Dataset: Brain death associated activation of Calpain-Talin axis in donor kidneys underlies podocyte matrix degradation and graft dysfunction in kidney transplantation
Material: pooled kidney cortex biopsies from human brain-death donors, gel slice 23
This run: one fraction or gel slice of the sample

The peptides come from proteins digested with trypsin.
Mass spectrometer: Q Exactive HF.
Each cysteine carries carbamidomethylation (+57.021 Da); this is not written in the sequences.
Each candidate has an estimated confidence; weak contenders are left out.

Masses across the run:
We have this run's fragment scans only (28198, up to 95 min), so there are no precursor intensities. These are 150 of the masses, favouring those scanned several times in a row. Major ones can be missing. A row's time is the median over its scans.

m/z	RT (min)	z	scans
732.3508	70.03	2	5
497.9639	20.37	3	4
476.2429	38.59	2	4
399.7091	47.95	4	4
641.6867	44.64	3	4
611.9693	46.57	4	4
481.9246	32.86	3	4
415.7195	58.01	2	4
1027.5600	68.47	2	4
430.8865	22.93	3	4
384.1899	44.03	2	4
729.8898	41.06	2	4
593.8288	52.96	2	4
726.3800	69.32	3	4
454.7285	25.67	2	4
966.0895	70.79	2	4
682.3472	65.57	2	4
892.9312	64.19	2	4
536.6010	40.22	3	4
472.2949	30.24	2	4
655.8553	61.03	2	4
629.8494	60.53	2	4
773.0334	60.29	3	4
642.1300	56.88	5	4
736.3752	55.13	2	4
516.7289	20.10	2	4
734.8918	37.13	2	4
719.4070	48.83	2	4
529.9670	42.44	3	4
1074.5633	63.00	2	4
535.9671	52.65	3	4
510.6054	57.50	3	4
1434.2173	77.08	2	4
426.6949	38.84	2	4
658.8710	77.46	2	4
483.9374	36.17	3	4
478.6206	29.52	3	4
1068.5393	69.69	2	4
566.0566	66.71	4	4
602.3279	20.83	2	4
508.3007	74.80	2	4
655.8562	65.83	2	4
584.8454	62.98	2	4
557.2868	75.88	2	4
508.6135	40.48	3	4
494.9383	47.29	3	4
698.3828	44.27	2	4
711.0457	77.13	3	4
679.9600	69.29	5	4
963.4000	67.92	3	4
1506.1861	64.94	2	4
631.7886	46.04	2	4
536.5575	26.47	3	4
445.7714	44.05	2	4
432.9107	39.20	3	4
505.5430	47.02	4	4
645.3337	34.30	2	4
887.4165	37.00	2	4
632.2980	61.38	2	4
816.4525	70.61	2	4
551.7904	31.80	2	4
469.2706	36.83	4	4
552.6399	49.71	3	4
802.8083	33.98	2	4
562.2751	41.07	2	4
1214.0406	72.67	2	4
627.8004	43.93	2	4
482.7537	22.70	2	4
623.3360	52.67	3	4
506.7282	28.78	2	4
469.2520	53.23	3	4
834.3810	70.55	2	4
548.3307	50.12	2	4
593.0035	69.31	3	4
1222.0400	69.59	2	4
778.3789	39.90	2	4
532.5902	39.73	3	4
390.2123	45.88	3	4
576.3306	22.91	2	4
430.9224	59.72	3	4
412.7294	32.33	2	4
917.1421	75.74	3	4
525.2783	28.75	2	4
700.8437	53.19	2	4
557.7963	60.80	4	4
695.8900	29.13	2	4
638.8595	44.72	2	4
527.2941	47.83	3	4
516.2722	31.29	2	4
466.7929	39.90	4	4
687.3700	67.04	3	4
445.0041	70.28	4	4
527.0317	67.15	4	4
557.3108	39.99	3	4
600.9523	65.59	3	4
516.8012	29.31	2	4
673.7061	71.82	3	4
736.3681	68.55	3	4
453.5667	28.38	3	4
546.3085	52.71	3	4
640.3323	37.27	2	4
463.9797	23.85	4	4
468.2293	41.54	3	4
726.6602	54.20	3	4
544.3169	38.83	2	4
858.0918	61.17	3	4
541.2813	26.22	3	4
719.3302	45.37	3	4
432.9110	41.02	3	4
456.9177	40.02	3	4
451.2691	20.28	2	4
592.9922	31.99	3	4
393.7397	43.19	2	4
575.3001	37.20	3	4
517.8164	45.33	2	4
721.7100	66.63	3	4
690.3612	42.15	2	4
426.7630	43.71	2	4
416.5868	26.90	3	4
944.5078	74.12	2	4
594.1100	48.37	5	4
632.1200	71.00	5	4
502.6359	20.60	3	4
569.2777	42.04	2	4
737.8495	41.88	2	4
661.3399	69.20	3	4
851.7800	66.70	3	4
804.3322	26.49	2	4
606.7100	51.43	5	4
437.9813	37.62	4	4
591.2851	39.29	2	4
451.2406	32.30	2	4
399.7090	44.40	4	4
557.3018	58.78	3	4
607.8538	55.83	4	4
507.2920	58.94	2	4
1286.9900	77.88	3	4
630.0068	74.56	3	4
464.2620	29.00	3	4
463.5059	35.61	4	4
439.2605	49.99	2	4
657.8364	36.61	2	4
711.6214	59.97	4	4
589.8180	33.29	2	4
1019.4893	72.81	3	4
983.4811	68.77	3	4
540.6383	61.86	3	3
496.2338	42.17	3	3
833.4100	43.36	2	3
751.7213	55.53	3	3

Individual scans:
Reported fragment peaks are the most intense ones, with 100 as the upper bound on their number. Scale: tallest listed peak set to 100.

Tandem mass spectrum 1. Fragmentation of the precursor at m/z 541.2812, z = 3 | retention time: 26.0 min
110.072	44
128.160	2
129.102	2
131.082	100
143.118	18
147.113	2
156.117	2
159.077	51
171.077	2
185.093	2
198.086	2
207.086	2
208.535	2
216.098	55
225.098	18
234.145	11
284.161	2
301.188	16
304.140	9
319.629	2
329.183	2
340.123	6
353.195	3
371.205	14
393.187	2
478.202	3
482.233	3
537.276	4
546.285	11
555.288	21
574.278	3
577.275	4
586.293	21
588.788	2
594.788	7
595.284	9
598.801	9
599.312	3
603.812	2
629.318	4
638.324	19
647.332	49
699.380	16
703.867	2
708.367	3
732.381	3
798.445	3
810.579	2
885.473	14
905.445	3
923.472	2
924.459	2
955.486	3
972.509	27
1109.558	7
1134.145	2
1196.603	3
Putative IDs:
1) SAGLPSHSSVISQHSK (99%)
From: Alpha-ketoglutarate dehydrogenase component 4 (KGD4, P82909)
Explained peaks: 147.113 = y1; 234.145 = y2; 371.205 = y3; 586.293 = y5; 699.380 = y6; 798.445 = y7; 885.473 = y8; 972.509 = y9; 1109.558 = y10; 555.288 = y10^2; 1196.603 = y11; 598.801 = y11^2; 647.332 = y12^2; 703.867 = y13^2; 732.381 = y14^2; 159.077 = b2; 216.098 = b3; 329.183 = b4; 923.472 = b10; 129.102 = y1-H2O; 353.195 = y3-H2O; 482.233 = y4-NH3; 955.486 = y9-NH3; 546.285 = y10-H2O^2; 638.324 = y12-H2O^2; 198.086 = b3-H2O; 905.445 = b10-H2O; 131.082 = a2; 301.188 = a4; 185.093 = int. PS; 207.086 = int. SH-H2O; 225.098 = int. SH; 595.284 = int. PSHSSV; 110.072 = imm(H)

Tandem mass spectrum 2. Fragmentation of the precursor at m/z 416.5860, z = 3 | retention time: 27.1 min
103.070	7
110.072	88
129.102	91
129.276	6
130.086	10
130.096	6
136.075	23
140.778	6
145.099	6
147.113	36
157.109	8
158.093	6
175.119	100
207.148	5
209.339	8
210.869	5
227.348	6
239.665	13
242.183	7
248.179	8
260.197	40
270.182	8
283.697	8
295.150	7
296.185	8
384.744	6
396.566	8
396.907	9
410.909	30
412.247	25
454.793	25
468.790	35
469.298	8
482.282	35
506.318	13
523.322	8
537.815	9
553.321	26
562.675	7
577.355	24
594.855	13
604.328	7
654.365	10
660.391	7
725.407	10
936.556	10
Putative IDs:
1) RRPIATAGLHR (99%)
From: NADH dehydrogenase [ubiquinone] 1 subunit C2 (NDUFC2, O95298) (or a close relative)
Explained peaks: 175.119 = y1; 482.282 = y4; 553.321 = y5; 654.365 = y6; 725.407 = y7; 157.109 = b2^2; 412.247 = b8^2; 468.790 = b9^2; 158.093 = y1-NH3; 295.150 = y2-NH3; 537.815 = y10-NH3^2; 296.185 = b2-NH3; 506.318 = b4-NH3; 577.355 = b5-NH3; 410.909 = parent-NH3^3; 110.072 = imm(H)

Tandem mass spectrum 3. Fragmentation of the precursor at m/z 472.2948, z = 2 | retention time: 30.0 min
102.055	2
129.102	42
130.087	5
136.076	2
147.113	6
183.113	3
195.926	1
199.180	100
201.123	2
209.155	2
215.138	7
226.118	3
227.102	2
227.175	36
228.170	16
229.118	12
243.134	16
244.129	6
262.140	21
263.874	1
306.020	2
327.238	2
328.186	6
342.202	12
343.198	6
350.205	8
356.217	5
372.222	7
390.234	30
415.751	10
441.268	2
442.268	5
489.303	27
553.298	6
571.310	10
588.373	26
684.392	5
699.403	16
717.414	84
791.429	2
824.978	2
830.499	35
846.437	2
Putative IDs:
1) ILEVVKDK (99%)
From: Cytochrome c oxidase subunit 5A, mitochondrial (COX5A, P20674)
Explained peaks: 147.113 = y1; 262.140 = y2; 390.234 = y3; 489.303 = y4; 588.373 = y5; 717.414 = y6; 830.499 = y7; 415.751 = y7^2; 227.175 = b2; 356.217 = b3; 129.102 = y1-H2O; 130.087 = y1-NH3; 244.129 = y2-H2O; 372.222 = y3-H2O; 699.403 = y6-H2O; 350.205 = y6-H2O^2; 199.180 = a2; 201.123 = int. EV-CO; 215.138 = int. LE-CO; 228.170 = int. VK; 229.118 = int. EV; 243.134 = int. LE; 327.238 = int. VVK; 328.186 = int. EVV; 342.202 = int. LEV; 343.198 = int. VKD; 441.268 = int. LEVV; 442.268 = int. VVKD; 102.055 = imm(E)

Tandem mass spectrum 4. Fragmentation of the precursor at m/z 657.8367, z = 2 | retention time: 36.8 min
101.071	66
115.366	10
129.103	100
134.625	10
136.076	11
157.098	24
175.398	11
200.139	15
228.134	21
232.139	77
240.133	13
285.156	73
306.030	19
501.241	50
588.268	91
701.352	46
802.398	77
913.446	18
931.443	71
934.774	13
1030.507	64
Putative IDs:
1) GVQVETISPGDGR (99%)
From: Peptidyl-prolyl cis-trans isomerase FKBP1A (FKBP1A, P62942)
Explained peaks: 232.139 = y2; 501.241 = y5; 588.268 = y6; 701.352 = y7; 802.398 = y8; 931.443 = y9; 1030.507 = y10; 157.098 = b2; 285.156 = b3; 913.446 = y9-H2O; 129.103 = a2; 200.139 = int. VQ-CO; 228.134 = int. VQ; 101.071 = imm(Q)

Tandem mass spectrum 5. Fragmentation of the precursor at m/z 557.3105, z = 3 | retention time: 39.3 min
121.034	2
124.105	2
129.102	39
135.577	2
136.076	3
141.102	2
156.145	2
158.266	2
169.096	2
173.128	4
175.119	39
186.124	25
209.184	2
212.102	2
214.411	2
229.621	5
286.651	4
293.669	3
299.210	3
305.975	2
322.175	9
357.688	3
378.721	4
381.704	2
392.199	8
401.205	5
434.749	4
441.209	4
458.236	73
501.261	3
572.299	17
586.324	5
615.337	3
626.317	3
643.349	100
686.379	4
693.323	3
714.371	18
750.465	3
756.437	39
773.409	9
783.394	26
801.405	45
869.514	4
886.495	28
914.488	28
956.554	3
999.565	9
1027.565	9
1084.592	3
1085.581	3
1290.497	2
Putative IDs:
1) RLCAAAASILGKPADR (99%)
From: D-dopachrome decarboxylase (DDT, P30046) (or a close relative)
Explained peaks: 175.119 = y1; 458.236 = y4; 229.621 = y4^2; 586.324 = y5; 293.669 = y5^2; 643.349 = y6; 756.437 = y7; 378.721 = y7^2; 869.514 = y8; 956.554 = y9; 501.261 = b4; 572.299 = b5; 286.651 = b5^2; 322.175 = b6^2; 714.371 = b7; 357.688 = b7^2; 801.405 = b8; 401.205 = b8^2; 914.488 = b9; 1027.565 = b10; 1084.592 = b11; 441.209 = y4-NH3; 626.317 = b6-NH3; 783.394 = b8-H2O; 392.199 = b8-H2O^2; 686.379 = a7; 773.409 = a8; 886.495 = a9; 141.102 = int. PA-CO; 169.096 = int. PA; 186.124 = int. GK; 299.210 = int. LGK

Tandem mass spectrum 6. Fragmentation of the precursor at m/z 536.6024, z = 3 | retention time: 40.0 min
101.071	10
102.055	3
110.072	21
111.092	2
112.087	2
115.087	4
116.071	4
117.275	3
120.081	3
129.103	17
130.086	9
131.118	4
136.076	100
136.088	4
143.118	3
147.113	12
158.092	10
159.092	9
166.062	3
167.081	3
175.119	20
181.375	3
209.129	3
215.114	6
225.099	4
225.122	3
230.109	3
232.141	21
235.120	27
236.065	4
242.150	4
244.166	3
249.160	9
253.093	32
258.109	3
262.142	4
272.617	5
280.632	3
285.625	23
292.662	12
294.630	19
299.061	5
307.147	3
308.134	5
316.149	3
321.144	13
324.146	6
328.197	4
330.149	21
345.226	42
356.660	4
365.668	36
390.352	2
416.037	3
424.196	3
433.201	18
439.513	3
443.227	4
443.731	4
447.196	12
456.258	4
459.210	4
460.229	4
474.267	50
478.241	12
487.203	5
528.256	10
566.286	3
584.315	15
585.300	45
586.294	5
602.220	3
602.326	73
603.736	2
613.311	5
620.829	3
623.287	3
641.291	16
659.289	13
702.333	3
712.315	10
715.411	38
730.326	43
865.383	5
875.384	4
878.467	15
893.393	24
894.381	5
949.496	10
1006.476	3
Putative IDs:
1) DHPHTAAYLQELGR (99%)
From: Putative peptidyl-tRNA hydrolase PTRHD1 (PTRHD1, Q6GMV3)
Explained peaks: 175.119 = y1; 232.141 = y2; 345.226 = y3; 474.267 = y4; 602.326 = y5; 715.411 = y6; 878.467 = y7; 949.496 = y8; 253.093 = b2; 487.203 = b4; 294.630 = b5^2; 659.289 = b6; 330.149 = b6^2; 730.326 = b7; 365.668 = b7^2; 893.393 = b8; 447.196 = b8^2; 1006.476 = b9; 158.092 = y1-NH3; 215.114 = y2-NH3; 328.197 = y3-NH3; 456.258 = y4-H2O; 584.315 = y5-H2O; 585.300 = y5-NH3; 292.662 = y5-H2O^2; 620.829 = y11-H2O^2; 285.625 = b5-H2O^2; 321.144 = b6-H2O^2; 712.315 = b7-H2O; 356.660 = b7-H2O^2; 875.384 = b8-H2O; 623.287 = b11-H2O^2; 225.099 = a2; 459.210 = a4; 702.333 = a7; 235.120 = int. HP; 242.150 = int. LQ; 258.109 = int. QE; 478.241 = int. PHTAA; 101.071 = imm(Q); 102.055 = imm(E); 110.072 = imm(H); 112.087 = imm(R-NH3); 136.076 = imm(Y)

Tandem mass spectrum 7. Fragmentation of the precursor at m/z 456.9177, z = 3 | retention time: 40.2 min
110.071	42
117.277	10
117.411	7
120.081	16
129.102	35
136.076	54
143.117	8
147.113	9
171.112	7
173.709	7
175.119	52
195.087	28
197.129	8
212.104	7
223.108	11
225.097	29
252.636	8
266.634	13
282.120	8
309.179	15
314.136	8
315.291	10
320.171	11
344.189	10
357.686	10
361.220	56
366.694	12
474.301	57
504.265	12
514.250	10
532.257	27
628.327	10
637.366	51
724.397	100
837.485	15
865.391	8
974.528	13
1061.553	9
Putative IDs:
1) LGHSHLSYLSVR (99%)
From: Galectin-2 (LGALS2, P05162)
Explained peaks: 175.119 = y1; 361.220 = y3; 474.301 = y4; 637.366 = y5; 724.397 = y6; 837.485 = y7; 974.528 = y8; 1061.553 = y9; 628.327 = y11^2; 171.112 = b2; 532.257 = b5; 266.634 = b5^2; 366.694 = b7^2; 344.189 = y3-NH3; 514.250 = b5-H2O; 357.686 = b7-H2O^2; 143.117 = a2; 504.265 = a5; 195.087 = int. GH; 225.097 = int. HS; 282.120 = int. GHS; 110.071 = imm(H); 136.076 = imm(Y)

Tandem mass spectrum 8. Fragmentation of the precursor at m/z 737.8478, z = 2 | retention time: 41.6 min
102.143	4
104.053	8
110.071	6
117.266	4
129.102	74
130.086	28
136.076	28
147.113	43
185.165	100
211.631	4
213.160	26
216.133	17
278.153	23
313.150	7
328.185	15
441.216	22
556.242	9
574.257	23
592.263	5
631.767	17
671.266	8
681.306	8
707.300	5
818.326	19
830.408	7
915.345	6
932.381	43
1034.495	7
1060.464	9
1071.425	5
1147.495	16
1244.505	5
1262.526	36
Putative IDs:
1) LVDSKNFDDYMK (99%)
From: Fatty acid-binding protein, heart (FABP3, P05413)
Explained peaks: 147.113 = y1; 278.153 = y2; 441.216 = y3; 556.242 = y4; 671.266 = y5; 818.326 = y6; 932.381 = y7; 1060.464 = y8; 1147.495 = y9; 574.257 = y9^2; 1262.526 = y10; 631.767 = y10^2; 681.306 = y11^2; 213.160 = b2; 328.185 = b3; 1034.495 = b9; 129.102 = y1-H2O; 130.086 = y1-NH3; 915.345 = y7-NH3; 1244.505 = y10-H2O; 185.165 = a2; 216.133 = int. SK; 104.053 = imm(M); 136.076 = imm(Y)

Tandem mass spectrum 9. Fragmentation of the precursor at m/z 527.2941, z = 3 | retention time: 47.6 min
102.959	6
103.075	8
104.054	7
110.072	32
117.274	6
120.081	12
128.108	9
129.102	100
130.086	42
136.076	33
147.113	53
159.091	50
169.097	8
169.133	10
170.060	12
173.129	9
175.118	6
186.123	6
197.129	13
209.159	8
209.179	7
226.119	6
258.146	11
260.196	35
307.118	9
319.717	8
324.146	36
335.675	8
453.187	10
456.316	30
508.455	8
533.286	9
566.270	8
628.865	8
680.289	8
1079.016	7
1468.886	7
Putative IDs:
1) WHELMLDKAPVLK (99%)
From: Acid ceramidase (ASAH1, Q13510)
Explained peaks: 147.113 = y1; 260.196 = y2; 456.316 = y4; 628.865 = y11^2; 324.146 = b2; 453.187 = b3; 566.270 = b4; 129.102 = y1-H2O; 130.086 = y1-NH3; 319.717 = y6-NH3^2; 169.097 = int. AP; 169.133 = int. PV-CO; 197.129 = int. PV; 104.054 = imm(M); 110.072 = imm(H); 159.091 = imm(W)

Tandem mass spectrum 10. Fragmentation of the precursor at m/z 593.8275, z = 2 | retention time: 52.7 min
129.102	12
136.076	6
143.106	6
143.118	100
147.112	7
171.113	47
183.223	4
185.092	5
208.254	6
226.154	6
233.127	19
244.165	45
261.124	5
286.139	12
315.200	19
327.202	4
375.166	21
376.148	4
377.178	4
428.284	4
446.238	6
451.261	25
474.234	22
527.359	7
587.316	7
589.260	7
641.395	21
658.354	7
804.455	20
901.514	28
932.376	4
Putative IDs:
1) GLDPYNVLAPK (99%)
From: Cytochrome c oxidase subunit 5B, mitochondrial (COX5B, P10606)
Explained peaks: 147.112 = y1; 244.165 = y2; 315.200 = y3; 428.284 = y4; 527.359 = y5; 641.395 = y6; 804.455 = y7; 901.514 = y8; 451.261 = y8^2; 171.113 = b2; 286.139 = b3; 129.102 = y1-H2O; 226.154 = y2-H2O; 143.118 = a2; 233.127 = int. PY-CO; 261.124 = int. PY; 327.202 = int. NVL; 375.166 = int. PYN; 376.148 = int. DPY; 377.178 = int. YNV; 474.234 = int. PYNV; 587.316 = int. PYNVL; 658.354 = int. PYNVLA; 136.076 = imm(Y)

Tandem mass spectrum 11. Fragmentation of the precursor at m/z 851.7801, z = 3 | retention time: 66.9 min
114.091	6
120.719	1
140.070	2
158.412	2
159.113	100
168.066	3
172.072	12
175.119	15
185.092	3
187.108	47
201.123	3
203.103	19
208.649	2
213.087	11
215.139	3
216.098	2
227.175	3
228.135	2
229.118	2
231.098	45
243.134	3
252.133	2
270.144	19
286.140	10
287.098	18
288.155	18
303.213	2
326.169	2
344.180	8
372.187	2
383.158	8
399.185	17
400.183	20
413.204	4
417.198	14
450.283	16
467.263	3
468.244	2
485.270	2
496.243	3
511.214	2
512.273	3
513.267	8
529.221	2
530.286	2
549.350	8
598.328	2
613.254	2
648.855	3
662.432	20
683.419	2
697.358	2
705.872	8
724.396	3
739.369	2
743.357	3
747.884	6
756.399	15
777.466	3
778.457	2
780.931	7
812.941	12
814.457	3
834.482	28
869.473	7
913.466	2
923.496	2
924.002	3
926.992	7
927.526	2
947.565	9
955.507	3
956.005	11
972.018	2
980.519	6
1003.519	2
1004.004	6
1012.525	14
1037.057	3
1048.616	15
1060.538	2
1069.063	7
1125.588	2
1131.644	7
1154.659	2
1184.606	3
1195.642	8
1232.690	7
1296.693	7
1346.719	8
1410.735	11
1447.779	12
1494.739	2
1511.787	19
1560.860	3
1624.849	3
Putative IDs:
1) SVTELNGDIITNTM[Oxidation]TLGDIVFKR (99%)
From: Fatty acid-binding protein, liver (FABP1, P07148) (or a close relative)
Explained peaks: 175.119 = y1; 303.213 = y2; 450.283 = y3; 549.350 = y4; 662.432 = y5; 777.466 = y6; 834.482 = y7; 947.565 = y8; 1048.616 = y9; 1195.642 = y10; 598.328 = y10^2; 1296.693 = y11; 648.855 = y11^2; 1410.735 = y12; 705.872 = y12^2; 1511.787 = y13; 756.399 = y13^2; 1624.849 = y14; 812.941 = y14^2; 869.473 = y15^2; 926.992 = y16^2; 955.507 = y17^2; 1012.525 = y18^2; 1069.063 = y19^2; 187.108 = b2; 288.155 = b3; 417.198 = b4; 530.286 = b5; 1131.644 = y10-CH4SO; 697.358 = y12-NH3^2; 1447.779 = y13-CH4SO; 1494.739 = y13-NH3; 724.396 = y13-CH4SO^2; 747.884 = y13-NH3^2; 1003.519 = y18-H2O^2; 1004.004 = y18-NH3^2; 270.144 = b3-H2O; 399.185 = b4-H2O; 512.273 = b5-H2O; 1125.588 = b11-H2O; 159.113 = a2; 172.072 = int. NG; 201.123 = int. VT; 203.103 = int. TE-CO; 213.087 = int. TE-H2O; 215.139 = int. IT; 216.098 = int. TN; 227.175 = int. II; 228.135 = int. LN; 229.118 = int. DI; 231.098 = int. TE; 243.134 = int. EL; 286.140 = int. GDI; 287.098 = int. NGD; 326.169 = int. TEL-H2O; 344.180 = int. TEL; 400.183 = int. LNGD

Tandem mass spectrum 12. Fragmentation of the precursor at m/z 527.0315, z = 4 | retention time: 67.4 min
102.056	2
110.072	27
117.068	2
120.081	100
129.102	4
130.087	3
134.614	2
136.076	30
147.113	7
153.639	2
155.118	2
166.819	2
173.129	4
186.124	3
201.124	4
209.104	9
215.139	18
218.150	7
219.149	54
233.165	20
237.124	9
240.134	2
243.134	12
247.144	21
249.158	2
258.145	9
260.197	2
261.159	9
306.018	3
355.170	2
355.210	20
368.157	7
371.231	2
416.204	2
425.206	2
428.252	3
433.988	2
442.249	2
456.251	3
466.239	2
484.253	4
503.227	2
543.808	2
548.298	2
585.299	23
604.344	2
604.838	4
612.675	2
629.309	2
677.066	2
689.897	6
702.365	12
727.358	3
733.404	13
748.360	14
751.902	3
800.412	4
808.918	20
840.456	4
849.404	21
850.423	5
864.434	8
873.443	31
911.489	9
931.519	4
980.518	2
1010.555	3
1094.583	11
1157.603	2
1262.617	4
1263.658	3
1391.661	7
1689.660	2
Putative IDs:
1) VFLENVIRDAVTYTEHAK (99%)
From: Histone H4 (H4C1, P62805)
Explained peaks: 147.113 = y1; 218.150 = y2; 355.210 = y3; 484.253 = y4; 585.299 = y5; 748.360 = y6; 849.404 = y7; 425.206 = y7^2; 702.365 = y12^2; 751.902 = y13^2; 808.918 = y14^2; 873.443 = y15^2; 247.144 = b2; 543.808 = b9^2; 129.102 = y1-H2O; 130.087 = y1-NH3; 201.124 = y2-NH3; 466.239 = y4-H2O; 416.204 = y7-H2O^2; 800.412 = y14-NH3^2; 864.434 = y15-H2O^2; 219.149 = a2; 209.104 = int. HA; 215.139 = int. LE-CO; 233.165 = int. FL-CO; 243.134 = int. LE; 261.159 = int. FL; 368.157 = int. TEH; 102.056 = imm(E); 110.072 = imm(H); 120.081 = imm(F); 136.076 = imm(Y)

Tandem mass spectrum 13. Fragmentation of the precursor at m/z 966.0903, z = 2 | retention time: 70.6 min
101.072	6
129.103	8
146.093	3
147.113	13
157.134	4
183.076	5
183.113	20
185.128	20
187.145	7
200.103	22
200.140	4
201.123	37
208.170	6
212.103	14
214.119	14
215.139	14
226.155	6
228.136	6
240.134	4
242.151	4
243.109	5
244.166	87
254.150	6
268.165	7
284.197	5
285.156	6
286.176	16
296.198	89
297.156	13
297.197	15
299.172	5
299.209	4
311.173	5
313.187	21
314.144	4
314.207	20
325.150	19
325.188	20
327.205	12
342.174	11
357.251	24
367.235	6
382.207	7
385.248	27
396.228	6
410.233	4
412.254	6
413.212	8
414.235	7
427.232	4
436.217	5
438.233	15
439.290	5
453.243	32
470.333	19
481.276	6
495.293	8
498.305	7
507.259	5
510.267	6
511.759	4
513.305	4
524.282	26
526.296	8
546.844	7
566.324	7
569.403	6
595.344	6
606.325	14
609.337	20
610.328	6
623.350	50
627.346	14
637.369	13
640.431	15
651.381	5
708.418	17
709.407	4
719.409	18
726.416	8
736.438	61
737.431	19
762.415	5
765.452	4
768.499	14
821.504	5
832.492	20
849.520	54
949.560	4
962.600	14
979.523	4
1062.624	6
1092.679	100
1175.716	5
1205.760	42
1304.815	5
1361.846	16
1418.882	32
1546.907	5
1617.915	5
Putative IDs:
1) VTIAQGGVLPNIQAVLLPK (99%)
From: Histone H2A type 2-B (H2AC21, Q8IUE6) (or a close relative)
Explained peaks: 147.113 = y1; 244.166 = y2; 357.251 = y3; 470.333 = y4; 569.403 = y5; 768.499 = y7; 1092.679 = y10; 546.844 = y10^2; 1205.760 = y11; 1361.846 = y13; 1418.882 = y14; 201.123 = b2; 314.207 = b3; 385.248 = b4; 513.305 = b5; 627.346 = b7; 726.416 = b8; 129.103 = y1-H2O; 226.155 = y2-H2O; 765.452 = y15-NH3^2; 183.113 = b2-H2O; 296.198 = b3-H2O; 367.235 = b4-H2O; 495.293 = b5-H2O; 609.337 = b7-H2O; 157.134 = int. IA-CO; 185.128 = int. IA; 187.145 = int. TI-CO; 200.103 = int. AQ; 200.140 = int. NI-CO; 212.103 = int. PN; 214.119 = int. GGV; 215.139 = int. TI; 228.136 = int. NI; 242.151 = int. IQ; 243.109 = int. QGG; 268.165 = int. TIA-H2O; 284.197 = int. AVL; 286.176 = int. TIA; 299.172 = int. QAV; 313.187 = int. IAQ; 314.144 = int. AQGG; 325.188 = int. LPN; 327.205 = int. GGVL; 412.254 = int. IQAV; 414.235 = int. TIAQ; 427.232 = int. NIQA; 453.243 = int. PNIQ; 524.282 = int. PNIQA; 623.350 = int. PNIQAV; 101.072 = imm(Q)

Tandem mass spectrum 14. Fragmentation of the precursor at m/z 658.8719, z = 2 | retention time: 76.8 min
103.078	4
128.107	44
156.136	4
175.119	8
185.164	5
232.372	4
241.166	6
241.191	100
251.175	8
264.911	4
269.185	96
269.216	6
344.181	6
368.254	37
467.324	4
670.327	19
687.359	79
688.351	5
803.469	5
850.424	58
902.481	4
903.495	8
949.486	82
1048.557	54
Putative IDs:
1) [Acetyl]-LLVVYPWTQR (85%)
From: Hemoglobin subunit beta (HBB, P68871) (or a close relative)
Explained peaks: 175.119 = y1; 687.359 = y5; 344.181 = y5^2; 850.424 = y6; 949.486 = y7; 1048.557 = y8; 269.185 = b2; 368.254 = b3; 467.324 = b4; 670.327 = y5-NH3; 251.175 = b2-H2O; 128.107 = a1; 241.191 = a2

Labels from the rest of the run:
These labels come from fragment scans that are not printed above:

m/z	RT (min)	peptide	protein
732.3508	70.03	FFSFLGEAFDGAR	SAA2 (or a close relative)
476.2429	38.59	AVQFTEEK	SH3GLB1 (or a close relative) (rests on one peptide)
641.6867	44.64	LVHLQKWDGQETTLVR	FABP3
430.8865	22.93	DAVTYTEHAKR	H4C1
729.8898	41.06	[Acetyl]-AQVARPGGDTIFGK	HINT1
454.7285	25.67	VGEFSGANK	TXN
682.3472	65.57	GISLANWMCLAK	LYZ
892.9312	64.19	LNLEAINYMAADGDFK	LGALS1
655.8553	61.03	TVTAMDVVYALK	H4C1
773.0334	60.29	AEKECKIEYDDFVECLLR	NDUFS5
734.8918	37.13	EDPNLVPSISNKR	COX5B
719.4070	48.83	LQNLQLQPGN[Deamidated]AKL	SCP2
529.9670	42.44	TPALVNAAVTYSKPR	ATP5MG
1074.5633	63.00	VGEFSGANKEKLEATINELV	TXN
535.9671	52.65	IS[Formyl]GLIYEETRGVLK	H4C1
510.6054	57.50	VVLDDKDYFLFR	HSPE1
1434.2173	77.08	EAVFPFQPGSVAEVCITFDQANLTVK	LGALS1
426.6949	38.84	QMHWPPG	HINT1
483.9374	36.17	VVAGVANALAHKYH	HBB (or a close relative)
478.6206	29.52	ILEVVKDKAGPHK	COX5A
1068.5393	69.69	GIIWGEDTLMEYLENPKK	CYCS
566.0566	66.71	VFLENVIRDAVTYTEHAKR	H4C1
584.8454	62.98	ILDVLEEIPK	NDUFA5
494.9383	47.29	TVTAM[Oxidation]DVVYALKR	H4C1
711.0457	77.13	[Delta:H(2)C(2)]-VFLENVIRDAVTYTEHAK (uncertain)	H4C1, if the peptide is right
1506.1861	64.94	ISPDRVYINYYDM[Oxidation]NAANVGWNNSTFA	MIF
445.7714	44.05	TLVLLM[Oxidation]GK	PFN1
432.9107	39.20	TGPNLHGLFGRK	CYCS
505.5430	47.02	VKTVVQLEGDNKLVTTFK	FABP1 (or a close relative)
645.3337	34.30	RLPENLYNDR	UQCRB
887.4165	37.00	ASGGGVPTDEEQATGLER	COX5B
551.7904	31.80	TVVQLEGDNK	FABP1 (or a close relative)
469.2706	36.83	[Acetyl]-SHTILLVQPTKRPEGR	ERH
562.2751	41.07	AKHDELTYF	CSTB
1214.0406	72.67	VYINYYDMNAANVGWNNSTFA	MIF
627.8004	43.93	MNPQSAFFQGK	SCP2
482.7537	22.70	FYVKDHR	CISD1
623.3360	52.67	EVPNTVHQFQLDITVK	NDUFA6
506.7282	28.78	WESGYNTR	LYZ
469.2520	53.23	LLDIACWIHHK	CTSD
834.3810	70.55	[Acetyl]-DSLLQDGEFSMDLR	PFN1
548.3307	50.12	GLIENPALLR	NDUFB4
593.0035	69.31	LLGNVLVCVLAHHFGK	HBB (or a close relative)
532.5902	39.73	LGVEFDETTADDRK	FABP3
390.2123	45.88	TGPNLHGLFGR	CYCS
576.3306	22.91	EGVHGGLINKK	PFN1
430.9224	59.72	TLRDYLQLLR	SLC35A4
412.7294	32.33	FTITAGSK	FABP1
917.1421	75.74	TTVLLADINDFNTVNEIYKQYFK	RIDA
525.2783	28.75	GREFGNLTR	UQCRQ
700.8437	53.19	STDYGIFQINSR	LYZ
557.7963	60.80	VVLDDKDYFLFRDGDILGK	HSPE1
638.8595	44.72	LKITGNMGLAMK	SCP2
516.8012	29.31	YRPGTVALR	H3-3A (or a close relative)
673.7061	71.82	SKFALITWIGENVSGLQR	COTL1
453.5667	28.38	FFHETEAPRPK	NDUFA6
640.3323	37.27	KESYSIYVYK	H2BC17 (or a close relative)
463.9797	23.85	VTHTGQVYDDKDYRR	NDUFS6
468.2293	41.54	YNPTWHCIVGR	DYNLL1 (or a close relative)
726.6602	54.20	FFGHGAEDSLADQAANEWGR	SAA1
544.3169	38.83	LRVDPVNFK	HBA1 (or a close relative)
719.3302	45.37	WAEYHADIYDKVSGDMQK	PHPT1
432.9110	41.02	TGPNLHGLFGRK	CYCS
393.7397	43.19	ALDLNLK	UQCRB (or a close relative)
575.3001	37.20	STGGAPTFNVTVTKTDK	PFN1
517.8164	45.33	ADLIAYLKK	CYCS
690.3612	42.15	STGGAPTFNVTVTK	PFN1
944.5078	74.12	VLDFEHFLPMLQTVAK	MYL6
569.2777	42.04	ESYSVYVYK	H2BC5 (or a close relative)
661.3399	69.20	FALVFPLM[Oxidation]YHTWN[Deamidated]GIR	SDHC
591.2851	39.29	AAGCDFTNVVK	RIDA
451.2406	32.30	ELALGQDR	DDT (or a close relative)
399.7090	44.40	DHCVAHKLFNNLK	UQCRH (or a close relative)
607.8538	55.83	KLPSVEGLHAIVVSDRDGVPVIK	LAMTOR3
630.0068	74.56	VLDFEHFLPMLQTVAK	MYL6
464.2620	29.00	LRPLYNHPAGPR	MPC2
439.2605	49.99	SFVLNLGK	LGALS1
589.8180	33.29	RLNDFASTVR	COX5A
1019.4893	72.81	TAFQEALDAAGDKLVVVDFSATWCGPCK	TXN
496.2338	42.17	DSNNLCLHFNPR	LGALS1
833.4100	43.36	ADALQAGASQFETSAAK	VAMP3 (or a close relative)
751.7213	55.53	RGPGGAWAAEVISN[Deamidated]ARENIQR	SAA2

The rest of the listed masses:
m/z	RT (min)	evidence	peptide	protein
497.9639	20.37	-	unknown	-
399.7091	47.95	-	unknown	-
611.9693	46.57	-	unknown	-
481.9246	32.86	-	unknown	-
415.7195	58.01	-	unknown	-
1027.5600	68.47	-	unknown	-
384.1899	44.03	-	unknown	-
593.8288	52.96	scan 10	GLDPYNVLAPK	COX5B
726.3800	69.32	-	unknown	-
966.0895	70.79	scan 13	VTIAQGGVLPNIQAVLLPK	H2AC21 (or a close relative)
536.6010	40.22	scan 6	DHPHTAAYLQELGR	PTRHD1
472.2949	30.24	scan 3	ILEVVKDK	COX5A
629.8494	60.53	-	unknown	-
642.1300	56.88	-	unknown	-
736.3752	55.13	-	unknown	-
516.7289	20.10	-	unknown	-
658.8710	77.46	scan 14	[Acetyl]-LLVVYPWTQR	HBB (or a close relative)
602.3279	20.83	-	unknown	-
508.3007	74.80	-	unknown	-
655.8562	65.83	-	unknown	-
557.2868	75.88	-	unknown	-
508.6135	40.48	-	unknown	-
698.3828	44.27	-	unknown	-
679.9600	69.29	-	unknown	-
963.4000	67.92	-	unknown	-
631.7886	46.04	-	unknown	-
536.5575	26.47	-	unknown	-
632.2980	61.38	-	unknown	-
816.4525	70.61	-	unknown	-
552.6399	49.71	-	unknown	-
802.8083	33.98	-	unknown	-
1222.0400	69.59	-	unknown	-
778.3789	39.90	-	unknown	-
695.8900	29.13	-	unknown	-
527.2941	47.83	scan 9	WHELMLDKAPVLK	ASAH1
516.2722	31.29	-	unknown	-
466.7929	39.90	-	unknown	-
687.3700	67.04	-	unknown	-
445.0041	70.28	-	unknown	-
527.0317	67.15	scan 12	VFLENVIRDAVTYTEHAK	H4C1
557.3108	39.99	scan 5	RLCAAAASILGKPADR	DDT (or a close relative)
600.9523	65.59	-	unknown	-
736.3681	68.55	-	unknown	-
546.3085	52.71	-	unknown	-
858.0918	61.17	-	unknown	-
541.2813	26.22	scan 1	SAGLPSHSSVISQHSK	KGD4
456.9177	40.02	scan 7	LGHSHLSYLSVR	LGALS2
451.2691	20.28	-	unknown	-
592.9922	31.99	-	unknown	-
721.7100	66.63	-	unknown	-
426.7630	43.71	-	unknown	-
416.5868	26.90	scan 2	RRPIATAGLHR	NDUFC2 (or a close relative)
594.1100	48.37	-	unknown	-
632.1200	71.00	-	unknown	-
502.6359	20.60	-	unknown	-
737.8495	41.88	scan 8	LVDSKNFDDYMK	FABP3
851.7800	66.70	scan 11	SVTELNGDIITNTM[Oxidation]TLGDIVFKR	FABP1 (or a close relative)
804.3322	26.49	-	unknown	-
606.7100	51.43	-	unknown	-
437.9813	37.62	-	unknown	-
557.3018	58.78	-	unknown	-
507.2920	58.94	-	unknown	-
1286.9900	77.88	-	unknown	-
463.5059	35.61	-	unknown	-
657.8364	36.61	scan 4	GVQVETISPGDGR	FKBP1A
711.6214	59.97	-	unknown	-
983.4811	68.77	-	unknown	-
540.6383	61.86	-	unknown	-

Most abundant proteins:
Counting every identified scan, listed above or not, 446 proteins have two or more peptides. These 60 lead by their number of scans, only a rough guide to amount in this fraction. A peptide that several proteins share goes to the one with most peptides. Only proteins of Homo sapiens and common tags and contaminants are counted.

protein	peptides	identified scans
Histone H4 (H4C1, P62805)	28	444
Profilin-1 (PFN1, P07737)	20	157
2-iminobutanoate/2-iminopropanoate deaminase (RIDA, P52758)	18	135
Fatty acid-binding protein, liver (FABP1, P07148)	21	131
Macrophage migration inhibitory factor (MIF, P14174)	7	82
D-dopachrome decarboxylase (DDT, P30046)	9	81
Fatty acid-binding protein, heart (FABP3, P05413)	15	78
Thioredoxin (TXN, P10599)	11	76
Cytochrome c (CYCS, P99999)	18	75
Adenosine 5'-monophosphoramidase HINT1 (HINT1, P49773)	9	74
10 kDa heat shock protein, mitochondrial (HSPE1, P61604)	18	69
Cytochrome c oxidase subunit 5A, mitochondrial (COX5A, P20674)	11	62
Galectin-1 (LGALS1, P09382)	14	59
Sterol carrier protein 2 (SCP2, P22307)	22	56
Cytochrome b-c1 complex subunit 7 (UQCRB, P14927)	15	54
Serum amyloid A-2 protein (SAA2, P0DJI9)	13	52
Hemoglobin subunit alpha (HBA1, P69905)	10	52
Lysozyme C (LYZ, P61626)	15	49
Cytochrome c oxidase subunit 5B, mitochondrial (COX5B, P10606)	16	48
Hemoglobin subunit beta (HBB, P68871)	15	47
CDGSH iron-sulfur domain-containing protein 1 (CISD1, Q9NZ45)	11	45
Histone H2B type 1-D (H2BC5, P58876) (or a close relative)	11	45
Actin, cytoplasmic 2 (ACTG1, P63261)	20	43
Cytochrome b-c1 complex subunit 8 (UQCRQ, O14949)	8	37
Histone H3.3 (H3-3A, P84243)	12	36
Profilin-2 (PFN2, P35080)	18	33
NADH dehydrogenase [ubiquinone] iron-sulfur protein 5 (NDUFS5, O43920)	12	31
Myosin light polypeptide 6 (MYL6, P60660)	13	30
NADH dehydrogenase [ubiquinone] 1 alpha subcomplex subunit 5 (NDUFA5, Q16718)	13	30
Large ribosomal subunit protein eL33 (RPL35A, P18077)	14	29
14 kDa phosphohistidine phosphatase (PHPT1, Q9NRX4)	10	29
Thioredoxin domain-containing protein 17 (TXNDC17, Q9BRA2)	9	27
Cytochrome c oxidase subunit 6A1, mitochondrial (COX6A1, P12074)	5	27
NADH dehydrogenase [ubiquinone] 1 subunit C2 (NDUFC2, O95298)	12	26
Alpha-ketoglutarate dehydrogenase component 4 (KGD4, P82909)	9	26
Mitochondrial pyruvate carrier 2 (MPC2, O95563)	7	26
Peptidyl-prolyl cis-trans isomerase FKBP1A (FKBP1A, P62942)	7	26
NADH dehydrogenase [ubiquinone] 1 alpha subcomplex subunit 6 (NDUFA6, P56556)	10	25
Succinate dehydrogenase cytochrome b560 subunit, mitochondrial (SDHC, Q99643)	8	25
Histone H1.4 (H1-4, P10412)	15	24
Coactosin-like protein (COTL1, Q14019)	14	24
NADH dehydrogenase [ubiquinone] 1 alpha subcomplex subunit 7 (NDUFA7, O95182)	11	24
NADH dehydrogenase [ubiquinone] iron-sulfur protein 6, mitochondrial (NDUFS6, O75380)	8	24
Cystatin-B (CSTB, P04080)	6	23
SRA stem-loop-interacting RNA-binding protein, mitochondrial (SLIRP, Q9GZT3)	11	22
Cytochrome c oxidase subunit 6C (COX6C, P09669)	10	22
Cytochrome c oxidase subunit 6B1 (COX6B1, P14854)	10	22
Protein S100-A11 (S100A11, P31949)	9	22
NADH dehydrogenase [ubiquinone] 1 alpha subcomplex subunit 11 (NDUFA11, Q86Y39)	9	22
Acid ceramidase (ASAH1, Q13510)	9	21
Small ribosomal subunit protein eS12 (RPS12, P25398)	14	20
ATP synthase F(0) complex subunit f, mitochondrial (ATP5MF, P56134)	8	20
NADH dehydrogenase [ubiquinone] 1 beta subcomplex subunit 3 (NDUFB3, O43676)	11	19
V-type proton ATPase subunit F (ATP6V1F, Q16864)	11	19
Large ribosomal subunit protein eL30 (RPL30, P62888)	10	19
Galectin-2 (LGALS2, P05162)	9	19
Histone H1.0 (H1-0, P07305)	9	18
Retinol-binding protein 4 (RBP4, P02753)	8	18
Ubiquitin-ribosomal protein eS31 fusion protein (RPS27A, P62979)	8	18
Serum amyloid A-1 protein (SAA1, P0DJI8)	2	18